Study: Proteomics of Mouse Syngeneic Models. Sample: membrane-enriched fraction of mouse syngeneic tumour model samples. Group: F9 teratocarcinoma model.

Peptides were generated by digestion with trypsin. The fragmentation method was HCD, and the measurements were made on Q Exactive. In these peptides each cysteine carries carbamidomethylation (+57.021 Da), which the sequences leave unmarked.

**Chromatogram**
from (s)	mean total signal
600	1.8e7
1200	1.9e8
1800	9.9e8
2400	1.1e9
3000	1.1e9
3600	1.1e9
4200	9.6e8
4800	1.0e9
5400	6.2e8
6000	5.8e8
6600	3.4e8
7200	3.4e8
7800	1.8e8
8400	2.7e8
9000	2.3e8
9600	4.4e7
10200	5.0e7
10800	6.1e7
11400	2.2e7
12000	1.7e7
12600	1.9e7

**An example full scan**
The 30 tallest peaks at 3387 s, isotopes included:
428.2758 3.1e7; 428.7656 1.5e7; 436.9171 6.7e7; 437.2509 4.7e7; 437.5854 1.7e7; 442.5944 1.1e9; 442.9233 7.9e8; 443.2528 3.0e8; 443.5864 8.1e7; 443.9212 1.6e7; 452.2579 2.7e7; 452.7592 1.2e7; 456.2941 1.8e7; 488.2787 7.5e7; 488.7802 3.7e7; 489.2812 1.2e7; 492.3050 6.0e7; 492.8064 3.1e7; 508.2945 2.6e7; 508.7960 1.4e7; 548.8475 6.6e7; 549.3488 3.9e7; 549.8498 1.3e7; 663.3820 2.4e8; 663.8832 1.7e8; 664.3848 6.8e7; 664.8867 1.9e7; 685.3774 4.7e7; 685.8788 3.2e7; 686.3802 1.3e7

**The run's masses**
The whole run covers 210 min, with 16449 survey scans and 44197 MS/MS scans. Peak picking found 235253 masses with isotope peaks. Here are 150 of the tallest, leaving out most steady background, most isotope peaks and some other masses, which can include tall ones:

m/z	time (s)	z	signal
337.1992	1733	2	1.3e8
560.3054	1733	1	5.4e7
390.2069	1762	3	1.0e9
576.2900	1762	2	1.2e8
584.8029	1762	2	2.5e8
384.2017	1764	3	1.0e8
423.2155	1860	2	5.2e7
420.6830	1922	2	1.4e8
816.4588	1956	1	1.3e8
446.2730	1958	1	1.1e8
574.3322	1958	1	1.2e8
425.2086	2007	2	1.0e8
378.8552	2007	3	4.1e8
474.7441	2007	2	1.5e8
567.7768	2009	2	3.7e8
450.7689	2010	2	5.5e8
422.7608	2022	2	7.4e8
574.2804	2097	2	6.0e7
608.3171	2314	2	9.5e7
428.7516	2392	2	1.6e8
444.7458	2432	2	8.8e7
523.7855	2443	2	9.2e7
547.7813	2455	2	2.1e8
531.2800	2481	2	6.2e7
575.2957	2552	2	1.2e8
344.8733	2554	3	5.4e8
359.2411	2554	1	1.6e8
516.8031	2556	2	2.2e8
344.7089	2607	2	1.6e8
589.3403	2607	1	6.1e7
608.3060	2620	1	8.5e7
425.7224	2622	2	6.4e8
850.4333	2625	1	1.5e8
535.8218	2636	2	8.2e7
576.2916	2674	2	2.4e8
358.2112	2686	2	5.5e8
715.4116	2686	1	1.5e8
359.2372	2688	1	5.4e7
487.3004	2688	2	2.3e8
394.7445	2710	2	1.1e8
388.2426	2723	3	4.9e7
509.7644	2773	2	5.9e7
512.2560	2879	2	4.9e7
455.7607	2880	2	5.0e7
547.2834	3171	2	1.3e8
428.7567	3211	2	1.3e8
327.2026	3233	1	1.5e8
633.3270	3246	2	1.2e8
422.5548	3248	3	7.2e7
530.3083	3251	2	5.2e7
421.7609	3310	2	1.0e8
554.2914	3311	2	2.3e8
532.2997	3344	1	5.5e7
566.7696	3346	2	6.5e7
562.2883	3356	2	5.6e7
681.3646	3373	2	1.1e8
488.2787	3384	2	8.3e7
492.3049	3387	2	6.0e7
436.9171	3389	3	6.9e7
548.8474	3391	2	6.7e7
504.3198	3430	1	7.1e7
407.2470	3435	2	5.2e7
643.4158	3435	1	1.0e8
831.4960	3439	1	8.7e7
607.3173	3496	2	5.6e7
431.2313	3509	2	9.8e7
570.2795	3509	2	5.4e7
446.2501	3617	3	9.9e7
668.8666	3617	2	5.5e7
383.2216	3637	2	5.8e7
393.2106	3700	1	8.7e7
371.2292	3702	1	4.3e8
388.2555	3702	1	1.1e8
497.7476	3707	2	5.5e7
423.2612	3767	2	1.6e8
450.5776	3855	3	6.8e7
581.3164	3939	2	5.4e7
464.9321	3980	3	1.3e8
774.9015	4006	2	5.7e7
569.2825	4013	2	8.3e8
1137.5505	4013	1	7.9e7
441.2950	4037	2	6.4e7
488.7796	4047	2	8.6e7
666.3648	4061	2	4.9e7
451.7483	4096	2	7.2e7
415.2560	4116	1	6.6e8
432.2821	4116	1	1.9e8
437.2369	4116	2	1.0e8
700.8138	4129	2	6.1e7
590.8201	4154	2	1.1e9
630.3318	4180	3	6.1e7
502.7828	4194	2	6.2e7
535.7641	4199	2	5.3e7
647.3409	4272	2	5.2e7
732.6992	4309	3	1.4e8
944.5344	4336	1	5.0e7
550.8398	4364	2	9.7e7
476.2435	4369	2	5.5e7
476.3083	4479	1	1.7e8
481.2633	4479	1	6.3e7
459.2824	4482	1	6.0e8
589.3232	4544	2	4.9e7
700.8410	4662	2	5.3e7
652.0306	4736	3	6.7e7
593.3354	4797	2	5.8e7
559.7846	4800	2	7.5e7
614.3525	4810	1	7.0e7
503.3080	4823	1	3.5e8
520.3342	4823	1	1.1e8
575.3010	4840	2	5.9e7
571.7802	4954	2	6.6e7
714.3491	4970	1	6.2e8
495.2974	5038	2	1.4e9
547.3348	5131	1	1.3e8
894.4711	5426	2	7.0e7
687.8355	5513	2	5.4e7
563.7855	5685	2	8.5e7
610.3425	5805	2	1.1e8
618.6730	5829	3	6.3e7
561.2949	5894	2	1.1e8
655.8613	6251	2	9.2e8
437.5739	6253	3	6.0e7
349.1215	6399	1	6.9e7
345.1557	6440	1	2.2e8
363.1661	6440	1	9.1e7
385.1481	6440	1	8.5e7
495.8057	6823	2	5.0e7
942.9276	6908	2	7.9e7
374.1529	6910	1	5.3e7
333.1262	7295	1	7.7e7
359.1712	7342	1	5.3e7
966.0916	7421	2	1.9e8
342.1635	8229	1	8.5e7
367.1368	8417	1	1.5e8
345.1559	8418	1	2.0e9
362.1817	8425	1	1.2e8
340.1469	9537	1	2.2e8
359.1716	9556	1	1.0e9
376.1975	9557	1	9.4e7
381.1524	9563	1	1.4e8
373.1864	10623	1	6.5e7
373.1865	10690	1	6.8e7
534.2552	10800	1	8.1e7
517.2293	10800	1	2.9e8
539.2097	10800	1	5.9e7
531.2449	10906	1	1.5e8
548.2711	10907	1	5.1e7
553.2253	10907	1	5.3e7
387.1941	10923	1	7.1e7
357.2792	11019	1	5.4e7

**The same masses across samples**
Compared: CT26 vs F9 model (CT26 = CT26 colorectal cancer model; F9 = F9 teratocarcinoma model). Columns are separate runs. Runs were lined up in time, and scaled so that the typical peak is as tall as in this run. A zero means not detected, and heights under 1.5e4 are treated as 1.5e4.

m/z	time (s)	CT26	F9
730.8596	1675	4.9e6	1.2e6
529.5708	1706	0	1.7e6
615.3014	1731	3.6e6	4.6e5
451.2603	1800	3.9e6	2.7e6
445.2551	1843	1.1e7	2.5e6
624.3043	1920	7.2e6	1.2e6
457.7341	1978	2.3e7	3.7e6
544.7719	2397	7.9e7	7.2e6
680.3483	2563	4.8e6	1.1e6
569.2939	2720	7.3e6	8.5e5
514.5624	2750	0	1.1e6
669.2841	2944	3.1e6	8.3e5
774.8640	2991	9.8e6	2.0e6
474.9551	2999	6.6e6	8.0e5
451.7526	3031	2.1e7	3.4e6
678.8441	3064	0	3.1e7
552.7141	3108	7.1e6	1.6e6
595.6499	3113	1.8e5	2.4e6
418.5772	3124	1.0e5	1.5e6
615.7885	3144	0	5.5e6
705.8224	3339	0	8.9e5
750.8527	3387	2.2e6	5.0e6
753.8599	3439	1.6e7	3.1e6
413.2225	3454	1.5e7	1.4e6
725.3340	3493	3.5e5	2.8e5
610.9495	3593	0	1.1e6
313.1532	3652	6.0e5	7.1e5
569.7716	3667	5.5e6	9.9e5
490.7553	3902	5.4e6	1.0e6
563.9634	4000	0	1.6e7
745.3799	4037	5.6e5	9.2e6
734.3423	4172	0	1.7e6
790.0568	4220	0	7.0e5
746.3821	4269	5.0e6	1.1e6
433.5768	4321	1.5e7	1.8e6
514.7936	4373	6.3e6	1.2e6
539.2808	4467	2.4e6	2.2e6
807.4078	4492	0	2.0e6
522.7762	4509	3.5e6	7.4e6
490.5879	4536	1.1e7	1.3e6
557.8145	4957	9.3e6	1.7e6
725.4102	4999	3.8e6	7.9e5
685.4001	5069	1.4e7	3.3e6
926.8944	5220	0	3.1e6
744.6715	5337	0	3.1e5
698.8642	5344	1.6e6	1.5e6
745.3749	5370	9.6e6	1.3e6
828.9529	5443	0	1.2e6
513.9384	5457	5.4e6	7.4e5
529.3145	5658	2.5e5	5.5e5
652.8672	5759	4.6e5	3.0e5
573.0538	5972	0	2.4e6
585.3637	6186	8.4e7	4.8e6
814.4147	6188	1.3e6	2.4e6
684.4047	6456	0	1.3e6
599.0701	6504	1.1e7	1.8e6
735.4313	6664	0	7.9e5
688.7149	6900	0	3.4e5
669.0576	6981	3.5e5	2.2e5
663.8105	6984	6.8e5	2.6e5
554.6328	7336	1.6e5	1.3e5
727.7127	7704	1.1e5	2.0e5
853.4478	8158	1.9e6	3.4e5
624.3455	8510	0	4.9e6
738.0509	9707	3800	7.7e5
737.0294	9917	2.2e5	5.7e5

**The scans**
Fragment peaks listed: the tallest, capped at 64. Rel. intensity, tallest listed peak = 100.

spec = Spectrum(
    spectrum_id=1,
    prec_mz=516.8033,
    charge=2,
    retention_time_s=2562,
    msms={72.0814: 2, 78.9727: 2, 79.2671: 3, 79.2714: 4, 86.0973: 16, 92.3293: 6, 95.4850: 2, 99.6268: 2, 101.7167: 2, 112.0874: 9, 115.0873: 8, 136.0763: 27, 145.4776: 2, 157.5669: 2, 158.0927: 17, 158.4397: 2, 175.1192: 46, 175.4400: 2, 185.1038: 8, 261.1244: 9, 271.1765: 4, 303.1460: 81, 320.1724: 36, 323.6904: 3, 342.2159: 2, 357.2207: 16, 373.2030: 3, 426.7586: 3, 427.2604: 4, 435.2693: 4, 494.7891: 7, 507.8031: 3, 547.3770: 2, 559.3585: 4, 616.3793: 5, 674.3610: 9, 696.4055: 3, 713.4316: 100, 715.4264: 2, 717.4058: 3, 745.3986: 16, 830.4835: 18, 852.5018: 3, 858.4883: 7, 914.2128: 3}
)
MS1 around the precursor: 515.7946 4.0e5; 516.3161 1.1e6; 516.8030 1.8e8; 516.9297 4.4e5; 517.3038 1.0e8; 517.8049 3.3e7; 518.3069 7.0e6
What it could be:
1. YRPGTVALR: almost certain
From: Histone H3.2 (H3c2, P84228) (or a close relative)
Annotation: 175.1192 is y_1; 559.3585 is y_5; 616.3793 is y_6; 713.4316 is y_7; 357.2207 is y_7 2+; 435.2693 is y_8 2+; 320.1724 is b_2; 674.3610 is b_6; 745.3986 is b_7; 373.2030 is b_7 2+; 858.4883 is b_8; 158.0927 is y_1-NH3; 271.1765 is y_2-NH3; 342.2159 is y_3-NH3; 696.4055 is y_7-NH3; 852.5018 is y_8-NH3; 426.7586 is y_8-NH3 2+; 303.1460 is b_2-NH3; 717.4058 is a_7; 507.8031 is precursor-H2O 2+; 72.0814 is imm. V; 86.0973 is imm. L/I; 112.0874 is imm. R-NH3; 136.0763 is imm. Y

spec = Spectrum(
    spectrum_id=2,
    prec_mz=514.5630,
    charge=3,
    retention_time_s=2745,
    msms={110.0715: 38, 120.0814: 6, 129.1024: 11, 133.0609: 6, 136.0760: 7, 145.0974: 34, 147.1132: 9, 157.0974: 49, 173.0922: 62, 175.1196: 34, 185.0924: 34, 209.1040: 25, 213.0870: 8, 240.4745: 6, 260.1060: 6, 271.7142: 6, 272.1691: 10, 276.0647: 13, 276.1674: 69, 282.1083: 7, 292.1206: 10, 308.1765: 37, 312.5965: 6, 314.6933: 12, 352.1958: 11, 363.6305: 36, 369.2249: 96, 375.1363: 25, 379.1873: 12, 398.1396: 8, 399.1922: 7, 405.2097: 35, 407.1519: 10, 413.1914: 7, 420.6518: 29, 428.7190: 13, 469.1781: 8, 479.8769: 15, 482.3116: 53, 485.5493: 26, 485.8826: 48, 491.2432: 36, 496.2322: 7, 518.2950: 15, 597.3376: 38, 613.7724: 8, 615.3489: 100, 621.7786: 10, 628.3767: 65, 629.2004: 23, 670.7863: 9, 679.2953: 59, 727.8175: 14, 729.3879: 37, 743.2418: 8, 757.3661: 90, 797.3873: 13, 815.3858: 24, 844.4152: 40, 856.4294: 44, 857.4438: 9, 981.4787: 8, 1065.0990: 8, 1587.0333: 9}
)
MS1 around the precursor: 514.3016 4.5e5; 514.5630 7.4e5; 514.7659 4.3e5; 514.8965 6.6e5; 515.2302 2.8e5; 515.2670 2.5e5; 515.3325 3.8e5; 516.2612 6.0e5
What it could be:
1. SPDCTHDNPLETR: almost certain
From: Sodium/potassium-transporting ATPase subunit alpha-3 (Atp1a3, Q6PIC6)
Annotation: 175.1196 is y_1; 276.1674 is y_2; 405.2097 is y_3; 518.2950 is y_4; 615.3489 is y_5; 308.1765 is y_5 2+; 729.3879 is y_6; 844.4152 is y_7; 981.4787 is y_8; 491.2432 is y_8 2+; 621.7786 is y_10 2+; 679.2953 is y_11 2+; 727.8175 is y_12 2+; 485.5493 is y_12 3+; 185.0924 is b_2; 407.1519 is b_7 2+; 597.3376 is y_5-H2O; 670.7863 is y_11-NH3 2+; 282.1083 is b_3-H2O; 398.1396 is b_7-H2O 2+; 157.0974 is a_2; 213.0870 is int. PD; 276.0647 is int. DC; 110.0715 is imm. H

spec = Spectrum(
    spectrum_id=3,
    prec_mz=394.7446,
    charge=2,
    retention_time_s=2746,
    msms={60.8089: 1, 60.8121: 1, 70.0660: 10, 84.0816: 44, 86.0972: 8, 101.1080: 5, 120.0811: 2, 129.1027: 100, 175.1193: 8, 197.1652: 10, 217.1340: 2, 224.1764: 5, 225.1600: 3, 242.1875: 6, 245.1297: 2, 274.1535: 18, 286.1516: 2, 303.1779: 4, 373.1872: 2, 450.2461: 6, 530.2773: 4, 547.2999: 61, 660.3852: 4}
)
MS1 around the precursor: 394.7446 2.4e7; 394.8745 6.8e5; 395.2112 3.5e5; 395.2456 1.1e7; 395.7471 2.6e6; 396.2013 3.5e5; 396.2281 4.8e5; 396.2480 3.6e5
What it could be:
1. KIAAMVR: highly likely
From: Dynein axonemal heavy chain 11 (Dnah11, E9Q7N9)
Annotation: 175.1193 is y_1; 547.2999 is y_5; 274.1535 is y_5 2+; 660.3852 is y_6; 242.1875 is b_2; 530.2773 is y_5-NH3; 224.1764 is b_2-H2O; 225.1600 is b_2-NH3; 101.1080 is a_1; 373.1872 is int. AAMV; 84.0816 is imm. K-NH3; 86.0972 is imm. L/I

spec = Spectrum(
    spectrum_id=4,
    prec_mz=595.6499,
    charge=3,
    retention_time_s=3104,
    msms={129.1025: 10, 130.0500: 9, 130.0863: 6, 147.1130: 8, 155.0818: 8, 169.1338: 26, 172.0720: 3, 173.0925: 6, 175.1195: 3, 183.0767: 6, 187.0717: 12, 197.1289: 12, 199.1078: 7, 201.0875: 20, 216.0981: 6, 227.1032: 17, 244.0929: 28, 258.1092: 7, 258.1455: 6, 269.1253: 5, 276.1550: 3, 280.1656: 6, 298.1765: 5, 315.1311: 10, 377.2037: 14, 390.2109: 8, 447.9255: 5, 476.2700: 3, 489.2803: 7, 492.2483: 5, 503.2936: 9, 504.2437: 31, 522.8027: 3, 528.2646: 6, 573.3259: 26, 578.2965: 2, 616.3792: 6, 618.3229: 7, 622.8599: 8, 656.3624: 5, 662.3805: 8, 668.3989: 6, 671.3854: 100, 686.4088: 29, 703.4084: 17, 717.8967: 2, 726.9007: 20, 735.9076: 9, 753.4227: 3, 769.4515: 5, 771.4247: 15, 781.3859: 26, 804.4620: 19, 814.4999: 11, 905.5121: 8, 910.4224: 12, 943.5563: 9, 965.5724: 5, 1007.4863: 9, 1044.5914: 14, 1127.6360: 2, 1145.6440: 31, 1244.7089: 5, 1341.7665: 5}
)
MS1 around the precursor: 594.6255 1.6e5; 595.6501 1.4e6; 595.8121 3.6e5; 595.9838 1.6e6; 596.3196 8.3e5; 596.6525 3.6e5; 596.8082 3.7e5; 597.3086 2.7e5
What it could be:
1. GGEAEPVTTEKPLVTEK: almost certain
From: Paralemmin-3 (Palm3, A2TJV2)
Annotation: 147.1130 is y_1; 276.1550 is y_2; 377.2037 is y_3; 476.2700 is y_4; 686.4088 is y_6; 814.4999 is y_7; 943.5563 is y_8; 1044.5914 is y_9; 522.8027 is y_9 2+; 1145.6440 is y_10; 573.3259 is y_10 2+; 1244.7089 is y_11; 622.8599 is y_11 2+; 1341.7665 is y_12; 671.3854 is y_12 2+; 735.9076 is y_13 2+; 771.4247 is y_14 2+; 244.0929 is b_3; 315.1311 is b_4; 129.1025 is y_1-H2O; 130.0863 is y_1-NH3; 258.1455 is y_2-H2O; 668.3989 is y_6-H2O; 1127.6360 is y_10-H2O; 662.3805 is y_12-H2O 2+; 726.9007 is y_13-H2O 2+; 216.0981 is a_3; 169.1338 is int. PV-CO; 173.0925 is int. EA-CO; 183.0767 is int. EA-H2O; 187.0717 is int. GE; 197.1289 is int. PV; 199.1078 is int. EP-CO; 201.0875 is int. EA; 227.1032 is int. EP; 258.1092 is int. GEA; 280.1656 is int. PVT-H2O; 298.1765 is int. PVT; 528.2646 is int. PVTTE; 656.3624 is int. PVTTEK
Probably co-isolated: LAPEYEAAATR, charge 2, m/z 596.31; its peaks: 175.1195 is y_1; 489.2803 is y_5; 618.3229 is y_6; 781.3859 is y_7; 910.4224 is y_8; 1007.4863 is y_9

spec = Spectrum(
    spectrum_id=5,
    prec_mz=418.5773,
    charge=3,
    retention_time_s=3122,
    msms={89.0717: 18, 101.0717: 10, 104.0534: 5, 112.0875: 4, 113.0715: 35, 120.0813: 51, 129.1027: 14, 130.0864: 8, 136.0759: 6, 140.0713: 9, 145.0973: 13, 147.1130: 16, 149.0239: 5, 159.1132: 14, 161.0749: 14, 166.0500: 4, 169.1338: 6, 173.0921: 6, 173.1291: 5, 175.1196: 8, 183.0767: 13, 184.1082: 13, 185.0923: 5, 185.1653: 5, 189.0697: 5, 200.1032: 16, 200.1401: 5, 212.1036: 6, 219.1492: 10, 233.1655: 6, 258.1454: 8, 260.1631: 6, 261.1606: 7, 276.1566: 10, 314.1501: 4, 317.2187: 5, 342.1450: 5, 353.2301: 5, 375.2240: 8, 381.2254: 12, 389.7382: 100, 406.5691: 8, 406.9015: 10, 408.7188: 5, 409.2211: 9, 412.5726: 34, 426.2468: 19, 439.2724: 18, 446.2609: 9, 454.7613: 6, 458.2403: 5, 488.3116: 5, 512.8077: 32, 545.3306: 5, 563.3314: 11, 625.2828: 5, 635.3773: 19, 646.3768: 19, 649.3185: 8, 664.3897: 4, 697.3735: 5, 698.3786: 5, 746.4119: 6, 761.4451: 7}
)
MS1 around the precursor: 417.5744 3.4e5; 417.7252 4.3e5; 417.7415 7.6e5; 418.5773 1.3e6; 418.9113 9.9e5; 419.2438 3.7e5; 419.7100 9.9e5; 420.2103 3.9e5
What it could be:
1. QTFVPVRPGPR: almost certain
From: Protein-glutamine gamma-glutamyltransferase K (Tgm1, Q9JLF6)
Annotation: 175.1196 is y_1; 426.2468 is y_4; 389.7382 is y_7 2+; 439.2724 is y_8 2+; 512.8077 is y_9 2+; 563.3314 is y_10 2+; 409.2211 is y_4-NH3; 664.3897 is y_6-NH3; 761.4451 is y_7-NH3; 381.2254 is y_7-NH3 2+; 212.1036 is b_2-H2O; 458.2403 is b_4-H2O; 101.0717 is a_1; 412.5726 is precursor-H2O 3+; 353.2301 is int. PVR; 112.0875 is imm. R-NH3; 120.0813 is imm. F

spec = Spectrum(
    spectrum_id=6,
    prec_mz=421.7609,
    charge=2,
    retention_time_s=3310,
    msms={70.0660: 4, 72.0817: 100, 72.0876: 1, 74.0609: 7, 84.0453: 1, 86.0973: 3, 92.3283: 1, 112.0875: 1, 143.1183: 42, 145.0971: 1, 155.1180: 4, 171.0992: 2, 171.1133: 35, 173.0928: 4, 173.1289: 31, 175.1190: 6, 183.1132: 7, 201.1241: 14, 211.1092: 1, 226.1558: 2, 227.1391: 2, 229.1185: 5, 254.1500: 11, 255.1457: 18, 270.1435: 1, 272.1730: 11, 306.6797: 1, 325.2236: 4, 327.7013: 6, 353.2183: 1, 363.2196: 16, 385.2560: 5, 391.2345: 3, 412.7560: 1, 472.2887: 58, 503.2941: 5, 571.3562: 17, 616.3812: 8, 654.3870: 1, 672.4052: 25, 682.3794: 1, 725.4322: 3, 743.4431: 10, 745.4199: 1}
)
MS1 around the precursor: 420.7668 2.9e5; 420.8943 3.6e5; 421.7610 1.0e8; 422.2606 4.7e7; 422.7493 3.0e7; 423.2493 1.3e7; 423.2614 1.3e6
What it could be:
1. VATVSLPR: almost certain
From: Trypsin (P00761, Sus scrofa), a common contaminant
Annotation: 175.1190 is y_1; 272.1730 is y_2; 385.2560 is y_3; 472.2887 is y_4; 672.4052 is y_6; 743.4431 is y_7; 171.1133 is b_2; 255.1457 is y_2-NH3; 327.7013 is y_6-H2O 2+; 725.4322 is y_7-H2O; 363.2196 is y_7-H2O 2+; 254.1500 is b_3-H2O; 353.2183 is b_4-H2O; 143.1183 is a_2; 412.7560 is precursor-H2O 2+; 145.0971 is int. AT-CO; 173.0928 is int. AT; 173.1289 is int. TV-CO; 183.1132 is int. TV-H2O; 201.1241 is int. TV; 70.0660 is imm. P; 72.0817 is imm. V; 74.0609 is imm. T; 86.0973 is imm. L/I; 112.0875 is imm. R-NH3

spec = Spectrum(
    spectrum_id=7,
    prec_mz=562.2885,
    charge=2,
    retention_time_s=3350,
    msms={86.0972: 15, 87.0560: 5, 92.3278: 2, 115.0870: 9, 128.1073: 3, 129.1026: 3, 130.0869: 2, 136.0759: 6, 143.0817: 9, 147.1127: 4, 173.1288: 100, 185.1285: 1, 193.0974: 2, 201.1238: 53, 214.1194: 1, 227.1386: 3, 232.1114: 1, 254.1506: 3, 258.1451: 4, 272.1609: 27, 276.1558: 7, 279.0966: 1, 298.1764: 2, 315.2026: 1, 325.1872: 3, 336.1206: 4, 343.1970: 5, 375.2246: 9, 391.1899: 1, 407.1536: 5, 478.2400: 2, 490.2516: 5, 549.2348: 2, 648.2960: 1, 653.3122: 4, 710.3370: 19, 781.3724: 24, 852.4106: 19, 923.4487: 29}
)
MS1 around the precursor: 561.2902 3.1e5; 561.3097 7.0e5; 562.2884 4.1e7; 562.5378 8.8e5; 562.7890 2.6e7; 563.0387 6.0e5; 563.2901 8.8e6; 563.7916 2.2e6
What it could be:
1. SLAAAGYDVEK: almost certain
From: Histone H1.1 (H1-1, P43275)
Annotation: 147.1127 is y_1; 276.1558 is y_2; 375.2246 is y_3; 490.2516 is y_4; 653.3122 is y_5; 710.3370 is y_6; 781.3724 is y_7; 391.1899 is y_7 2+; 852.4106 is y_8; 923.4487 is y_9; 201.1238 is b_2; 272.1609 is b_3; 343.1970 is b_4; 129.1026 is y_1-H2O; 130.0869 is y_1-NH3; 258.1451 is y_2-H2O; 254.1506 is b_3-H2O; 325.1872 is b_4-H2O; 173.1288 is a_2; 315.2026 is a_4; 115.0870 is int. AA-CO; 143.0817 is int. AA; 185.1285 is int. LA; 214.1194 is int. AAA; 279.0966 is int. YD; 336.1206 is int. GYD; 407.1536 is int. AGYD; 86.0972 is imm. L/I; 136.0759 is imm. Y

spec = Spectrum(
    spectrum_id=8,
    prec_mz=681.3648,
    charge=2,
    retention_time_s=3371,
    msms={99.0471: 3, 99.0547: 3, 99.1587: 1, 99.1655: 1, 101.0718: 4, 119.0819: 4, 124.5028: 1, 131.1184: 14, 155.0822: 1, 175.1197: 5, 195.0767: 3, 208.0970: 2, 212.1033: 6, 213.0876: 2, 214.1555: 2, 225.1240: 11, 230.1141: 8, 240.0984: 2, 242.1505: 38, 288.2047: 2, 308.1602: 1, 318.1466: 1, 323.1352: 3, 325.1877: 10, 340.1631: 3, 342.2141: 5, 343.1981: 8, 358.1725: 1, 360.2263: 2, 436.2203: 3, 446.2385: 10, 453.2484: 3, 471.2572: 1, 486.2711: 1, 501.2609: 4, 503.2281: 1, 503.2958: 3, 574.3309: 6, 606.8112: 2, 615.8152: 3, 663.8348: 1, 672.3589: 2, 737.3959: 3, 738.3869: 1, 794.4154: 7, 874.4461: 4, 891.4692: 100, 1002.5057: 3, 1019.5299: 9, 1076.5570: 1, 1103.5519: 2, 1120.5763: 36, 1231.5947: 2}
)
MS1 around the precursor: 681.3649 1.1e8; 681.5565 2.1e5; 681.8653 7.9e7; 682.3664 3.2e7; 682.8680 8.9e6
What it could be:
1. IQTQPGYANTLR: almost certain
From: Solute carrier family 25 member 3 (Slc25a3, Q8VEM8)
Annotation: 175.1197 is y_1; 288.2047 is y_2; 503.2958 is y_4; 574.3309 is y_5; 737.3959 is y_6; 794.4154 is y_7; 891.4692 is y_8; 446.2385 is y_8 2+; 1019.5299 is y_9; 1120.5763 is y_10; 242.1505 is b_2; 343.1981 is b_3; 471.2572 is b_4; 486.2711 is y_4-NH3; 874.4461 is y_8-NH3; 1002.5057 is y_9-NH3; 501.2609 is y_9-H2O 2+; 1103.5519 is y_10-NH3; 615.8152 is y_11-H2O 2+; 225.1240 is b_2-NH3; 325.1877 is b_3-H2O; 453.2484 is b_4-H2O; 214.1555 is a_2; 672.3589 is precursor-H2O 2+; 155.0822 is int. PG; 212.1033 is int. QT-H2O; 230.1141 is int. QT; 318.1466 is int. PGY; 340.1631 is int. QTQ-H2O; 358.1725 is int. QTQ; 503.2281 is int. PGYAN; 101.0718 is imm. Q

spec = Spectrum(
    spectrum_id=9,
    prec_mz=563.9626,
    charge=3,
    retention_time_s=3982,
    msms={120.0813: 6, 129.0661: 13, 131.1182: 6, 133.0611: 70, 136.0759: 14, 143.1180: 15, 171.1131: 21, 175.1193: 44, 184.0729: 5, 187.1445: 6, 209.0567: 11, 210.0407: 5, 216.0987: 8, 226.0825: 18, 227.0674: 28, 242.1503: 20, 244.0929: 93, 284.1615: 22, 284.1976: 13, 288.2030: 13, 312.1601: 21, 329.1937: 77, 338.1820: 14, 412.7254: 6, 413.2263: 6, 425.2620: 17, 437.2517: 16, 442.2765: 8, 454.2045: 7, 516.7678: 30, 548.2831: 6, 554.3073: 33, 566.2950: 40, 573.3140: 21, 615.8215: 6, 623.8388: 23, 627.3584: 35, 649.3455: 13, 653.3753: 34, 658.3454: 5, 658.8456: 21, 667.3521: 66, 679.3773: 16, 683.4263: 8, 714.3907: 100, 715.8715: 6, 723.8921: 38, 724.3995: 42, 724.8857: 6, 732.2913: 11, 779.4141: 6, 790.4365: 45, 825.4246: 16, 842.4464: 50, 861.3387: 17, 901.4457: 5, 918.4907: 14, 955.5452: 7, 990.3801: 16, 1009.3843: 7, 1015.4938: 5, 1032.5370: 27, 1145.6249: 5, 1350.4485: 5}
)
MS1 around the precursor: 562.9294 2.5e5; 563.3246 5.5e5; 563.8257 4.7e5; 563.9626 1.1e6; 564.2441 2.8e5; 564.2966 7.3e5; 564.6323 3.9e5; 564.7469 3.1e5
What it could be:
1. DQLSTLNQHVEHLR: almost certain
From: Undifferentiated embryonic cell transcription factor 1 (Utf1, Q6J1H4)
Annotation: 175.1193 is y_1; 288.2030 is y_2; 425.2620 is y_3; 554.3073 is y_4; 653.3753 is y_5; 790.4365 is y_6; 918.4907 is y_7; 1032.5370 is y_8; 516.7678 is y_8 2+; 1145.6249 is y_9; 573.3140 is y_9 2+; 623.8388 is y_10 2+; 667.3521 is y_11 2+; 723.8921 is y_12 2+; 244.0929 is b_2; 658.3454 is b_6; 1015.4938 is y_8-NH3; 658.8456 is y_11-NH3 2+; 779.4141 is y_13-NH3 2+; 226.0825 is b_2-H2O; 227.0674 is b_2-NH3; 216.0987 is a_2; 242.1503 is int. QL; 724.3995 is y_12 2+ isotope

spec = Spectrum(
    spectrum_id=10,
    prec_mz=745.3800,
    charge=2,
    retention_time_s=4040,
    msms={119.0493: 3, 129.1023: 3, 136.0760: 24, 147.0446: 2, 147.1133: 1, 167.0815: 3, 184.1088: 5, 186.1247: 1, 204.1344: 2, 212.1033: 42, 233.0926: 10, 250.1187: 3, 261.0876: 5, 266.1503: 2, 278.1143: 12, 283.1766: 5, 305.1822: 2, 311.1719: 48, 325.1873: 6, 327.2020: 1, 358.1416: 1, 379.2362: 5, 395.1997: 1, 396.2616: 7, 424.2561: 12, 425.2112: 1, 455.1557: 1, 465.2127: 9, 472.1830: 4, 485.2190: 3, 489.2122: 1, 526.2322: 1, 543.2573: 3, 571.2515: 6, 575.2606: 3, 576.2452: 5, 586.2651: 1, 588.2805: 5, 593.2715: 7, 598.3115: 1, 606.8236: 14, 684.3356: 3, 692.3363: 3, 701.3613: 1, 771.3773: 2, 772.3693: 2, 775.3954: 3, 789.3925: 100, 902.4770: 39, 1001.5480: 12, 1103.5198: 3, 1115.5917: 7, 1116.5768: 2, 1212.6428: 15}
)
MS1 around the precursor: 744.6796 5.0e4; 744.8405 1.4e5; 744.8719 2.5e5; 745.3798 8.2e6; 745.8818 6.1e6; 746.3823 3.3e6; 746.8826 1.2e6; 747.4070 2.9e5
What it could be:
1. YNPNVLPVQCTGK: almost certain
From: Sodium/potassium-transporting ATPase subunit beta-1 (Atp1b1, P14094)
Annotation: 147.1133 is y_1; 204.1344 is y_2; 305.1822 is y_3; 465.2127 is y_4; 593.2715 is y_5; 692.3363 is y_6; 789.3925 is y_7; 395.1997 is y_7 2+; 902.4770 is y_8; 1001.5480 is y_9; 1115.5917 is y_10; 1212.6428 is y_11; 606.8236 is y_11 2+; 278.1143 is b_2; 489.2122 is b_4; 588.2805 is b_5; 701.3613 is b_6; 129.1023 is y_1-H2O; 186.1247 is y_2-H2O; 575.2606 is y_5-H2O; 576.2452 is y_5-NH3; 771.3773 is y_7-H2O; 772.3693 is y_7-NH3; 598.3115 is y_11-NH3 2+; 261.0876 is b_2-NH3; 358.1416 is b_3-NH3; 472.1830 is b_4-NH3; 571.2515 is b_5-NH3; 684.3356 is b_6-NH3; 250.1187 is a_2; 184.1088 is int. NP-CO; 212.1033 is int. NP; 311.1719 is int. PNV; 325.1873 is int. PVQ; 327.2020 is int. NVL; 424.2561 is int. PNVL; 425.2112 is int. NPNV; 485.2190 is int. PVQC; 586.2651 is int. PVQCT; 136.0760 is imm. Y

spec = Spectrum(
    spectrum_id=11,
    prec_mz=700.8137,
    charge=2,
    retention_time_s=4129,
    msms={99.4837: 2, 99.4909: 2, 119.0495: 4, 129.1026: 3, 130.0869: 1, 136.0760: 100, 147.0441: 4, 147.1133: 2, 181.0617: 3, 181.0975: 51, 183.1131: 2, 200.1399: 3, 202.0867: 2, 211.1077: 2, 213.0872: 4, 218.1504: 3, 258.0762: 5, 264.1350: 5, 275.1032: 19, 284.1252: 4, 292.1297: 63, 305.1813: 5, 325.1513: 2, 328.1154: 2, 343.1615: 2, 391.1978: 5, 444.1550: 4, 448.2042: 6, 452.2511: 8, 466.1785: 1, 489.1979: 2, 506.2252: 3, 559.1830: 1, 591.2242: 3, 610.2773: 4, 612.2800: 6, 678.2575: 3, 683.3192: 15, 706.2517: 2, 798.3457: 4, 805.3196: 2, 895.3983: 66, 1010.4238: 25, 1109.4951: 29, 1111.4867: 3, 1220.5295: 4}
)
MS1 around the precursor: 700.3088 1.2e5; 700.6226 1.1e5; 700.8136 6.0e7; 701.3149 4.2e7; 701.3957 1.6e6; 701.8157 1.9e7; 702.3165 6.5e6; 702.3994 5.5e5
What it could be:
1. YQVDPDACFSAK: almost certain
From: Non-selective voltage-gated ion channel VDAC1 (Vdac1, Q60932)
Annotation: 147.1133 is y_1; 218.1504 is y_2; 305.1813 is y_3; 452.2511 is y_4; 612.2800 is y_5; 683.3192 is y_6; 798.3457 is y_7; 895.3983 is y_8; 448.2042 is y_8 2+; 1010.4238 is y_9; 1109.4951 is y_10; 292.1297 is b_2; 391.1978 is b_3; 506.2252 is b_4; 129.1026 is y_1-H2O; 130.0869 is y_1-NH3; 200.1399 is y_2-H2O; 1220.5295 is y_11-NH3; 610.2773 is y_11-H2O 2+; 275.1032 is b_2-NH3; 489.1979 is b_4-NH3; 264.1350 is a_2; 213.0872 is int. DP; 284.1252 is int. PDA; 328.1154 is int. DPD; 343.1615 is int. QVD; 444.1550 is int. PDAC; 466.1785 is int. ACFS; 591.2242 is int. PDACF; 678.2575 is int. PDACFS; 136.0760 is imm. Y

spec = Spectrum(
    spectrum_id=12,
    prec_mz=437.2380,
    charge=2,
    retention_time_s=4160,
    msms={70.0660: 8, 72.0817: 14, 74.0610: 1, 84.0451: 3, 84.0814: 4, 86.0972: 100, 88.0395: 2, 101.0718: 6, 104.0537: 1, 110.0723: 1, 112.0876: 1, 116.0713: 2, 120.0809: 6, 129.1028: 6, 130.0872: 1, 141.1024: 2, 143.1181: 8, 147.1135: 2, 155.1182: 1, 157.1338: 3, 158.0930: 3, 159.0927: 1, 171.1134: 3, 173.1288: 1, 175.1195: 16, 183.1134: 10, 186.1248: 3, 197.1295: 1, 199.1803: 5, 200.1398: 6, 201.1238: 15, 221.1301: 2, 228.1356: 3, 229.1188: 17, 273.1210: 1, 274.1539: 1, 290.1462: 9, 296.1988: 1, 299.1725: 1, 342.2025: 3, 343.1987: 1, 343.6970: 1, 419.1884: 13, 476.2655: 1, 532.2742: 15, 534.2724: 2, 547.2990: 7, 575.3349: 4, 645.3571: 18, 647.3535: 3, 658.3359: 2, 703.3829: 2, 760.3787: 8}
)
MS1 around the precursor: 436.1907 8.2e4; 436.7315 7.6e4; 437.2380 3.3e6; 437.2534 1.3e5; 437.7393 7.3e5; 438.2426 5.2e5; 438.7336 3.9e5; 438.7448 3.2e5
What it could be:
1. LDLLEDR: almost certain
From: Neutral alpha-glucosidase AB (Ganab, Q8BHN3)
Annotation: 175.1195 is y_1; 290.1462 is y_2; 419.1884 is y_3; 532.2742 is y_4; 645.3571 is y_5; 760.3787 is y_6; 229.1188 is b_2; 342.2025 is b_3; 158.0930 is y_1-NH3; 273.1210 is y_2-NH3; 201.1238 is a_2; 84.0451 is imm. E-H2O; 86.0972 is imm. L/I; 88.0395 is imm. D; 112.0876 is imm. R-NH3

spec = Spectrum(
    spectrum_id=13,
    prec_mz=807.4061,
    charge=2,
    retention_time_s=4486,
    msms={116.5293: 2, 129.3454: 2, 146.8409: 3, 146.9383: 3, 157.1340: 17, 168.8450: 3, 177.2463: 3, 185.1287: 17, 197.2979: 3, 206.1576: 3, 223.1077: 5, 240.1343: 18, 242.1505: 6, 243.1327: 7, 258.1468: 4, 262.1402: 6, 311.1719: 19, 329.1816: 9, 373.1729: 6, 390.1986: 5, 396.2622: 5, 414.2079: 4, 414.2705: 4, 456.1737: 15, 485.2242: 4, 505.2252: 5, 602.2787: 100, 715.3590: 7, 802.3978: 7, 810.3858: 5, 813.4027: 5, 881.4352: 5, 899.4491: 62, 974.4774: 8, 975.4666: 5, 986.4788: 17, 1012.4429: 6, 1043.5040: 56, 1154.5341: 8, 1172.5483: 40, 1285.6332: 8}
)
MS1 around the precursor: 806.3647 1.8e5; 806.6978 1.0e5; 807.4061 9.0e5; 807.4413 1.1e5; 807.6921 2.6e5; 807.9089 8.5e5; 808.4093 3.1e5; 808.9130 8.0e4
What it could be:
1. ALGSLEGSPSLPDQDK: almost certain
From: A-kinase anchor protein 12 (Akap12, Q9WTQ5)
Annotation: 262.1402 is y_2; 390.1986 is y_3; 505.2252 is y_4; 602.2787 is y_5; 802.3978 is y_7; 986.4788 is y_9; 1043.5040 is y_10; 1172.5483 is y_11; 1285.6332 is y_12; 185.1287 is b_2; 242.1505 is b_3; 329.1816 is b_4; 715.3590 is b_8; 899.4491 is b_10; 373.1729 is y_3-NH3; 485.2242 is y_9-NH3 2+; 1154.5341 is y_11-H2O; 311.1719 is b_4-H2O; 881.4352 is b_10-H2O; 157.1340 is a_2; 240.1343 is int. LGS-H2O; 243.1327 is int. LE; 258.1468 is int. LGS; 456.1737 is int. PDQD

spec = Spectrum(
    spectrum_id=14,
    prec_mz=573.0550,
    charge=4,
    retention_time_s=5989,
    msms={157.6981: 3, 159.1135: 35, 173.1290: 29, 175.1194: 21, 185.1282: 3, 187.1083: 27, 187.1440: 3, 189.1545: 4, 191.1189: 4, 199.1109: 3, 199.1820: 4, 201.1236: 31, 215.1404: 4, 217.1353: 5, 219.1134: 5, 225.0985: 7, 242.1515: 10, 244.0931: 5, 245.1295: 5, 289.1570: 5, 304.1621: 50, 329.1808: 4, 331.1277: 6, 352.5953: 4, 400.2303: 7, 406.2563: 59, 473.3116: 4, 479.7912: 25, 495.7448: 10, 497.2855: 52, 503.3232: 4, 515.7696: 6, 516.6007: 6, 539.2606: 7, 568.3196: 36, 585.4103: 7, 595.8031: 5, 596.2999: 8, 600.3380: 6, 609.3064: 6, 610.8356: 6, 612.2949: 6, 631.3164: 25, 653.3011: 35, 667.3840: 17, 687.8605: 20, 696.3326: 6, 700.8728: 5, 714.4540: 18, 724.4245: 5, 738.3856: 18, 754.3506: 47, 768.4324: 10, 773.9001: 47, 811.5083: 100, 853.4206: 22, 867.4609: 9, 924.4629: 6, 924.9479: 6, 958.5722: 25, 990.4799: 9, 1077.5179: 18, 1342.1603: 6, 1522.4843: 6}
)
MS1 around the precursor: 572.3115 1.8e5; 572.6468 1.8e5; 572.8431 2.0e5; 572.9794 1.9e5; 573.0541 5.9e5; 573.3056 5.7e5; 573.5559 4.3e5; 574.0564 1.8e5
What it could be:
1. LSLQDSVATLALSHVTPHDER: almost certain
From: Cell surface glycoprotein MUC18 (Mcam, Q8R2Y2)
Annotation: 175.1194 is y_1; 304.1621 is y_2; 653.3011 is y_5; 754.3506 is y_6; 853.4206 is y_7; 990.4799 is y_8; 495.7448 is y_8 2+; 1077.5179 is y_9; 539.2606 is y_9 2+; 595.8031 is y_10 2+; 631.3164 is y_11 2+; 687.8605 is y_12 2+; 738.3856 is y_13 2+; 773.9001 is y_14 2+; 924.4629 is y_17 2+; 201.1236 is b_2; 768.4324 is b_15 2+; 867.4609 is b_17 2+; 173.1290 is a_2; 159.1135 is int. SV-CO; 185.1282 is int. LA; 187.1083 is int. SV; 187.1440 is int. TL-CO; 215.1404 is int. TL; 225.0985 is int. SH; 242.1515 is int. LQ; 244.0931 is int. QD; 329.1808 is int. SLQ; 331.1277 is int. QDS

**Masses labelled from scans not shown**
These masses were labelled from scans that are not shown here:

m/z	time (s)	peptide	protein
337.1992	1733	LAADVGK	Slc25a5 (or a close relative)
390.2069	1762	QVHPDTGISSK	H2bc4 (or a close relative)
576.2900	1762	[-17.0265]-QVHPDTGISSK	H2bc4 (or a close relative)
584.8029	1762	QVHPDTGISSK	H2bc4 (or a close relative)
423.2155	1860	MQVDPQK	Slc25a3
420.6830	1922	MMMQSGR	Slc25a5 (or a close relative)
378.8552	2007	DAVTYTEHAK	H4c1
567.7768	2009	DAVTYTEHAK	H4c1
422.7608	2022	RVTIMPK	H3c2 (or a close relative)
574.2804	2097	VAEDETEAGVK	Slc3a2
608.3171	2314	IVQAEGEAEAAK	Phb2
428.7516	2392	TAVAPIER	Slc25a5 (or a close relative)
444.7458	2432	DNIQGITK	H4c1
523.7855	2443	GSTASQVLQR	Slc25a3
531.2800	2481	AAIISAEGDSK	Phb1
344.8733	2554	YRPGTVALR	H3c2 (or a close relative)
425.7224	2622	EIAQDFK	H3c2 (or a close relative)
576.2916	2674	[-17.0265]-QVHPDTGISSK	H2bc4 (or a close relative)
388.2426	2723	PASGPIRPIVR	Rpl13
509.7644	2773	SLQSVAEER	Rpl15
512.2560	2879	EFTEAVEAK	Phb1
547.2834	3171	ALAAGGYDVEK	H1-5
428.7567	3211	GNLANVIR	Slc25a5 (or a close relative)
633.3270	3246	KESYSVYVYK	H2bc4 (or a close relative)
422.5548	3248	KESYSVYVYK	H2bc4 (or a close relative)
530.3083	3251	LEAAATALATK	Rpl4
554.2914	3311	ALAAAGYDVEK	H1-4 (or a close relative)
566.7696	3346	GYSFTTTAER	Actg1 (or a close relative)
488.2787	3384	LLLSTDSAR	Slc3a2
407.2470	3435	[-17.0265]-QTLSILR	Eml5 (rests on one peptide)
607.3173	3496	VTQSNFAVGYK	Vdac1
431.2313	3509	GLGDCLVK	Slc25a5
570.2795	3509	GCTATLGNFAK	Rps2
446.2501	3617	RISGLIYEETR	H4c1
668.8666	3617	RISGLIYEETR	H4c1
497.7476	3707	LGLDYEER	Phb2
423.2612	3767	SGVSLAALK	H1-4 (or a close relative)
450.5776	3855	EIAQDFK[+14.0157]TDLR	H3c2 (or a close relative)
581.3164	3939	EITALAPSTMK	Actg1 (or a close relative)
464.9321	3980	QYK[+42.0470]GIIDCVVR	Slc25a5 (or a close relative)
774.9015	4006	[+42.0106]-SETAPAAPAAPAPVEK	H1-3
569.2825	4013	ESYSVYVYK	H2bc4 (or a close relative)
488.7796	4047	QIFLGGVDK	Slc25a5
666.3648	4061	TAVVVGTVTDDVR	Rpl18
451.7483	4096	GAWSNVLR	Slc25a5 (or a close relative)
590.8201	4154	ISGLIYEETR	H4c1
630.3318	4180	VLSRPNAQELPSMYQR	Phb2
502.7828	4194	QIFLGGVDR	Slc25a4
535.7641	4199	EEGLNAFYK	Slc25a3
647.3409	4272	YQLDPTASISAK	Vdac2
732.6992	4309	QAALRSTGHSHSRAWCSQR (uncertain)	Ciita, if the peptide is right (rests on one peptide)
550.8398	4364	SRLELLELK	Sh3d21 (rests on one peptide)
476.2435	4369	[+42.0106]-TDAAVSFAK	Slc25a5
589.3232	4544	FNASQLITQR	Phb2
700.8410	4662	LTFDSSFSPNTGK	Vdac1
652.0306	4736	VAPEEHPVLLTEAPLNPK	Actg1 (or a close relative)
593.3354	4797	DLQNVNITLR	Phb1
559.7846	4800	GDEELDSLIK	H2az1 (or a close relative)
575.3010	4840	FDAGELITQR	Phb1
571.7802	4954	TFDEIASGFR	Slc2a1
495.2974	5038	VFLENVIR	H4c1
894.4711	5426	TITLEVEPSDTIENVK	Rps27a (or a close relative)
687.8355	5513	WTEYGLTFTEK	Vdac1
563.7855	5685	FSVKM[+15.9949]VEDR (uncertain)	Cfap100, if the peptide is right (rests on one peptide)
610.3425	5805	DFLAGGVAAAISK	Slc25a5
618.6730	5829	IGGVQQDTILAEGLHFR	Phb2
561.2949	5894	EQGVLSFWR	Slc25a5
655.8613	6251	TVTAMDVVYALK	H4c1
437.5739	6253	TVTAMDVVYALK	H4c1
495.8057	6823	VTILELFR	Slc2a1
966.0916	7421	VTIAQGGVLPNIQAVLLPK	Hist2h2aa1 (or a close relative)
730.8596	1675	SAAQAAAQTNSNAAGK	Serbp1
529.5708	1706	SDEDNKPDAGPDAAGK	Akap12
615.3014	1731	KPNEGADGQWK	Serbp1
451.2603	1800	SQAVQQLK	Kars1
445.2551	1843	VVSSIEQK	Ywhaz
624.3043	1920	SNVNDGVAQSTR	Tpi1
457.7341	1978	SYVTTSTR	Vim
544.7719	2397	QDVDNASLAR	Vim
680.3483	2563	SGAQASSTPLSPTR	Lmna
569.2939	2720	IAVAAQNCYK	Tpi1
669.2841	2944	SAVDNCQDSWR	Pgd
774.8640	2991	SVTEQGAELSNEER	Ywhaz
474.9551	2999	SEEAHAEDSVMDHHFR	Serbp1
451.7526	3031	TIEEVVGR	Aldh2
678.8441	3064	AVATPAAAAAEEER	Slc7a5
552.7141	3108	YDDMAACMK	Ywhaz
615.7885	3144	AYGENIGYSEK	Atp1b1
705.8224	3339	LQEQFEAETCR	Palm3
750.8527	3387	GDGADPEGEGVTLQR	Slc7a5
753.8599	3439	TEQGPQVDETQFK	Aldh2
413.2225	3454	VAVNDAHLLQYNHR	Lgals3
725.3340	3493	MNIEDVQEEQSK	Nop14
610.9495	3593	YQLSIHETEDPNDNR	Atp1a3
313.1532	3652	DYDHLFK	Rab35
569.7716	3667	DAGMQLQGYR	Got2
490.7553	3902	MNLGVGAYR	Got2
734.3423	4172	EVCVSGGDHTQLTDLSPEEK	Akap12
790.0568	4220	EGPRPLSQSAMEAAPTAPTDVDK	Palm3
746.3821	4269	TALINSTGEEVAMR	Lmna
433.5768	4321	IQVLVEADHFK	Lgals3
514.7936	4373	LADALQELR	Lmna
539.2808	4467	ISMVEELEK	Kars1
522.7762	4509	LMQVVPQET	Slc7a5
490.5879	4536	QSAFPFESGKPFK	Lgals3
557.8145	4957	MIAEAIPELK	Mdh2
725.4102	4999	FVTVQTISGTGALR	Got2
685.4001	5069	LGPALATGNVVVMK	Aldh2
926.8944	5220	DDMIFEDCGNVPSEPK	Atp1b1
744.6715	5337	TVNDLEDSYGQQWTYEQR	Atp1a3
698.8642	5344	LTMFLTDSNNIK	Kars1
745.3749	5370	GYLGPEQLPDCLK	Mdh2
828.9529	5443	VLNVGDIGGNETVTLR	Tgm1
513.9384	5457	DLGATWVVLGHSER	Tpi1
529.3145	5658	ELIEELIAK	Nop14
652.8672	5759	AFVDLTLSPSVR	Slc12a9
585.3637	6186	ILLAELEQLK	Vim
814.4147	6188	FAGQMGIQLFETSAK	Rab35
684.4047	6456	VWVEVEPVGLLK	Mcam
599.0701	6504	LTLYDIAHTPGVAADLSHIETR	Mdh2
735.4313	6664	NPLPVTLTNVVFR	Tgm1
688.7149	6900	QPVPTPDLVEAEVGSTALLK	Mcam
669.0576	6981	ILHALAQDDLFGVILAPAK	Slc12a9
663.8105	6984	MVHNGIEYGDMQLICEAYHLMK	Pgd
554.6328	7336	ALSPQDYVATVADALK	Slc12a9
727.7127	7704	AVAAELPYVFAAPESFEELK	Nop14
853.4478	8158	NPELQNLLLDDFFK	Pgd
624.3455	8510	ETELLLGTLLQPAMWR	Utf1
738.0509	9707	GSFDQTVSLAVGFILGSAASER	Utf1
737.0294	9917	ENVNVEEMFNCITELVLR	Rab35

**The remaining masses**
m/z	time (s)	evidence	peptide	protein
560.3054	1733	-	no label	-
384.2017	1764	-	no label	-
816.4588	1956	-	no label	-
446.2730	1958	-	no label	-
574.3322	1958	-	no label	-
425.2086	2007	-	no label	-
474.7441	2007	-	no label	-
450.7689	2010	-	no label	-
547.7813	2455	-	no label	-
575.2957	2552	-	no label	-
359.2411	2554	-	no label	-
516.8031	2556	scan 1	YRPGTVALR	H3c2 (or a close relative)
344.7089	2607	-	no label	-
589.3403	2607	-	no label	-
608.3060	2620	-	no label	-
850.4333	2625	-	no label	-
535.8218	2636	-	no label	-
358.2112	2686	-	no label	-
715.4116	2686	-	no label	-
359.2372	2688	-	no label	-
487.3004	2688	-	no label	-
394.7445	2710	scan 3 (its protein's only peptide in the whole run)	KIAAMVR	Dnah11 (rests on one peptide)
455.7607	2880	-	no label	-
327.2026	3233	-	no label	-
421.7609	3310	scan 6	VATVSLPR	Trypsin (P00761) of Sus scrofa, a contaminant
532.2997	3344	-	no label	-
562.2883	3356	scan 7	SLAAAGYDVEK	H1-1
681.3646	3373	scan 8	IQTQPGYANTLR	Slc25a3
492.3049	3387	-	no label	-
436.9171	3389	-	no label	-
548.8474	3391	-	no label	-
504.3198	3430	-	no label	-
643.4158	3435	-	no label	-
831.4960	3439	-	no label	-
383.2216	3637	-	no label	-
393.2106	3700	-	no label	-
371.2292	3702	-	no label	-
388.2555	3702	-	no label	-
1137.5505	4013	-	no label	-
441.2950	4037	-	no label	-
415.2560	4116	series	likely an ethoxylated polymer, one of a series with steps of C2H4O	-
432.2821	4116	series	likely an ethoxylated polymer, one of a series with steps of C2H4O	-
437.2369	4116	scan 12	LDLLEDR	Ganab
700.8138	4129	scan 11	YQVDPDACFSAK	Vdac1
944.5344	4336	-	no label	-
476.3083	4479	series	likely an ethoxylated polymer, one of a series with steps of C2H4O	-
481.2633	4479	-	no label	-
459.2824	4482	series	likely an ethoxylated polymer, one of a series with steps of C2H4O	-
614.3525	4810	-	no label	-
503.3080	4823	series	likely an ethoxylated polymer, one of a series with steps of C2H4O	-
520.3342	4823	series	likely an ethoxylated polymer, one of a series with steps of C2H4O	-
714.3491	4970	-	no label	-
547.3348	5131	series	likely an ethoxylated polymer, one of a series with steps of C2H4O	-
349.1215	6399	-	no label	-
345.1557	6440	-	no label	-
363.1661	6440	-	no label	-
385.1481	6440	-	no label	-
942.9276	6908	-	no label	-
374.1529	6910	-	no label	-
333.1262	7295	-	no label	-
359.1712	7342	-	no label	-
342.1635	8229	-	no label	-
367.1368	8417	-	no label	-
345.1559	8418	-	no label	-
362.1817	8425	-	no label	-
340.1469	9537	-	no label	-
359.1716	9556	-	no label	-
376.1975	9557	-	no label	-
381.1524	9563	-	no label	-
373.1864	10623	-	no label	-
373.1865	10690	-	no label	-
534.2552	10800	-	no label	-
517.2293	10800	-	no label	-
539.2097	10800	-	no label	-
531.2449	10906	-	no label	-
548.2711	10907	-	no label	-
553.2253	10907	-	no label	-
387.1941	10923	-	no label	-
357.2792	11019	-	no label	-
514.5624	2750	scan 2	SPDCTHDNPLETR	Atp1a3
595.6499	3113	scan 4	GGEAEPVTTEKPLVTEK	Palm3
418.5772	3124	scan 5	QTFVPVRPGPR	Tgm1
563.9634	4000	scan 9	DQLSTLNQHVEHLR	Utf1
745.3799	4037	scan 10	YNPNVLPVQCTGK	Atp1b1
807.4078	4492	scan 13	ALGSLEGSPSLPDQDK	Akap12
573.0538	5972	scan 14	LSLQDSVATLALSHVTPHDER	Mcam

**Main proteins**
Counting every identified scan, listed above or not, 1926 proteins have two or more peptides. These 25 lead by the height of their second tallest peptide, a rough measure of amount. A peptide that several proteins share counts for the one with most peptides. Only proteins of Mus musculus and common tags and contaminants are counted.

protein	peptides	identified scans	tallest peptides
Histone H4 (H4c1, P62806)	19	94	1.4e9 1.1e9 1.1e9
Histone H2B type 1-C/E/G (H2bc4, Q6ZWY9) (or a close relative)	16	85	1.3e9 1.0e9 9.1e8
Histone H2A type 2-A (Hist2h2aa1, Q6GSS7) (or a close relative)	17	57	1.3e9 9.1e8 2.7e8
Histone H3.2 (H3c2, P84228)	20	78	7.9e8 7.4e8 6.4e8
Histone H1.4 (H1-4, P43274)	10	25	2.3e8 1.6e8 6.4e7
ADP/ATP translocase 2 (Slc25a5, P51881)	30	111	1.6e8 1.4e8 1.3e8
Solute carrier family 25 member 3 (Slc25a3, Q8VEM8)	19	61	1.1e8 9.2e7 5.3e7
Histone H1.5 (H1-5, P43276)	9	28	1.3e8 8.5e7 2.7e7
Actin, cytoplasmic 2 (Actg1, P63260)	23	92	6.7e7 6.7e7 6.5e7
Prohibitin-2 (Phb2, O35129)	20	69	9.5e7 6.3e7 6.1e7
Amino acid transporter heavy chain SLC3A2 (Slc3a2, P10852)	28	71	8.3e7 6.0e7 4.5e7
Prohibitin 1 (Phb1, P67778)	21	62	6.2e7 5.9e7 5.8e7
Ubiquitin-ribosomal protein eS31 fusion protein (Rps27a, P62983)	9	42	7.0e7 5.7e7 1.7e7
Histone H1.3 (H1-3, P43277)	2	9	1.3e8 5.7e7
Non-selective voltage-gated ion channel VDAC1 (Vdac1, Q60932)	19	93	6.1e7 5.6e7 5.4e7
Solute carrier family 2, facilitated glucose transporter member 1 (Slc2a1, P17809)	8	27	6.6e7 5.0e7 3.9e7
Large ribosomal subunit protein uL4 (Rpl4, Q9D8E6)	32	90	5.2e7 4.8e7 3.7e7
ADP/ATP translocase 1 (Slc25a4, P48962)	10	31	6.2e7 4.8e7 4.2e7
Small ribosomal subunit protein uS13 (Rps18, P62270)	12	31	5.7e7 4.4e7 3.2e7
Large ribosomal subunit protein eL28 (Rpl28, P41105)	7	17	6.0e7 4.4e7 3.0e7
Large ribosomal subunit protein eL13 (Rpl13, P47963)	11	23	4.9e7 4.2e7 3.7e7
Small ribosomal subunit protein eS6 (Rps6, P62754)	10	23	4.3e7 4.2e7 3.8e7
Small ribosomal subunit protein uS5 (Rps2, P25444)	18	49	5.4e7 4.1e7 3.6e7
Large ribosomal subunit protein uL30 (Rpl7, P14148)	21	47	4.7e7 4.1e7 3.6e7
ATP synthase peripheral stalk subunit b, mitochondrial (Atp5pb, Q9CQQ7)	18	42	4.3e7 4.1e7 3.3e7

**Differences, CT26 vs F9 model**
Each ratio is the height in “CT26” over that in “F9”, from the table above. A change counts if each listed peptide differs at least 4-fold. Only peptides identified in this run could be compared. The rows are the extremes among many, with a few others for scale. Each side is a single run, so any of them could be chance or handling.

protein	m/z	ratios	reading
Vimentin (Vim, P20152)	544.7719, 585.3637, 457.7341	11, 18, 6.2	up in CT26
Galectin-3 (Lgals3, P16110)	433.5768, 413.2225, 490.5879	8.3, 11, 8.5	up in CT26
SERPINE1 mRNA-binding protein 1 (Serbp1, Q9CY58)	730.8596, 474.9551, 615.3014	4.1, 8.2, 7.8	up in CT26
Triosephosphate isomerase (Tpi1, P17751)	624.3043, 569.2939, 513.9384	6, 8.6, 7.3	up in CT26
Malate dehydrogenase, mitochondrial (Mdh2, P08249)	599.0701, 557.8145, 745.3749	6.1, 5.5, 7.4	up in CT26
Aspartate aminotransferase, mitochondrial (Got2, P05202)	490.7553, 569.7716, 725.4102	5.4, 5.6, 4.8	up in CT26
Aldehyde dehydrogenase, mitochondrial (Aldh2, P47738)	451.7526, 685.4001, 753.8599	6.2, 4.2, 5.2	up in CT26
Prelamin-A/C (Lmna, P48678)	514.7936, 680.3483, 746.3821	5.2, 4.4, 4.5	up in CT26
14-3-3 protein zeta/delta (Ywhaz, P63101)	445.2551, 774.8640, 552.7141	4.4, 4.9, 4.4	up in CT26
6-phosphogluconate dehydrogenase, decarboxylating (Pgd, Q9DCD0)	669.2841, 853.4478, 663.8105	3.7, 5.6, 2.6	no clear difference
Solute carrier family 12 member 9 (Slc12a9, Q99MR3)	652.8672, 669.0576, 554.6328	1.53, 1.6, 1.2	no clear difference
Lysine--tRNA ligase (Kars1, Q99MN1)	451.2603, 539.2808, 698.8642	1.4, 1.1, 1.1	no clear difference
Nucleolar protein 14 (Nop14, Q8R3N1)	529.3145, 725.3340, 727.7127	0.45, 1.2, 0.55	no clear difference
Ras-related protein Rab-35 (Rab35, Q6PHN9)	814.4147, 313.1532, 737.0294	0.54, 0.85, 0.39	no clear difference
Large neutral amino acids transporter small subunit 1 (Slc7a5, Q9Z127)	678.8441, 522.7762, 750.8527	under 0.00048, 0.47, 0.44	no clear difference
Paralemmin-3 (Palm3, A2TJV2)	595.6499, 705.8224, 790.0568	0.075, under 0.017, under 0.021	down in CT26
Protein-glutamine gamma-glutamyltransferase K (Tgm1, Q9JLF6)	418.5772, 828.9529, 735.4313	0.067, under 0.013, under 0.019	down in CT26
Sodium/potassium-transporting ATPase subunit alpha-3 (Atp1a3, Q6PIC6)	514.5624, 610.9495, 744.6715	under 0.014, under 0.014, under 0.048	down in CT26, where it was not detected
Cell surface glycoprotein MUC18 (Mcam, Q8R2Y2)	573.0538, 684.4047, 688.7149	under 0.0063, under 0.012, under 0.044	down in CT26, where it was not detected
A-kinase anchor protein 12 (Akap12, Q9WTQ5)	807.4078, 529.5708, 734.3423	under 0.0075, under 0.0088, under 0.0088	down in CT26, where it was not detected
Sodium/potassium-transporting ATPase subunit beta-1 (Atp1b1, P14094)	745.3799, 615.7885, 926.8944	0.061, under 0.0027, under 0.0048	down in CT26
Undifferentiated embryonic cell transcription factor 1 (Utf1, Q6J1H4)	563.9634, 624.3455, 738.0509	under 0.00094, under 0.0031, under 0.019	down in CT26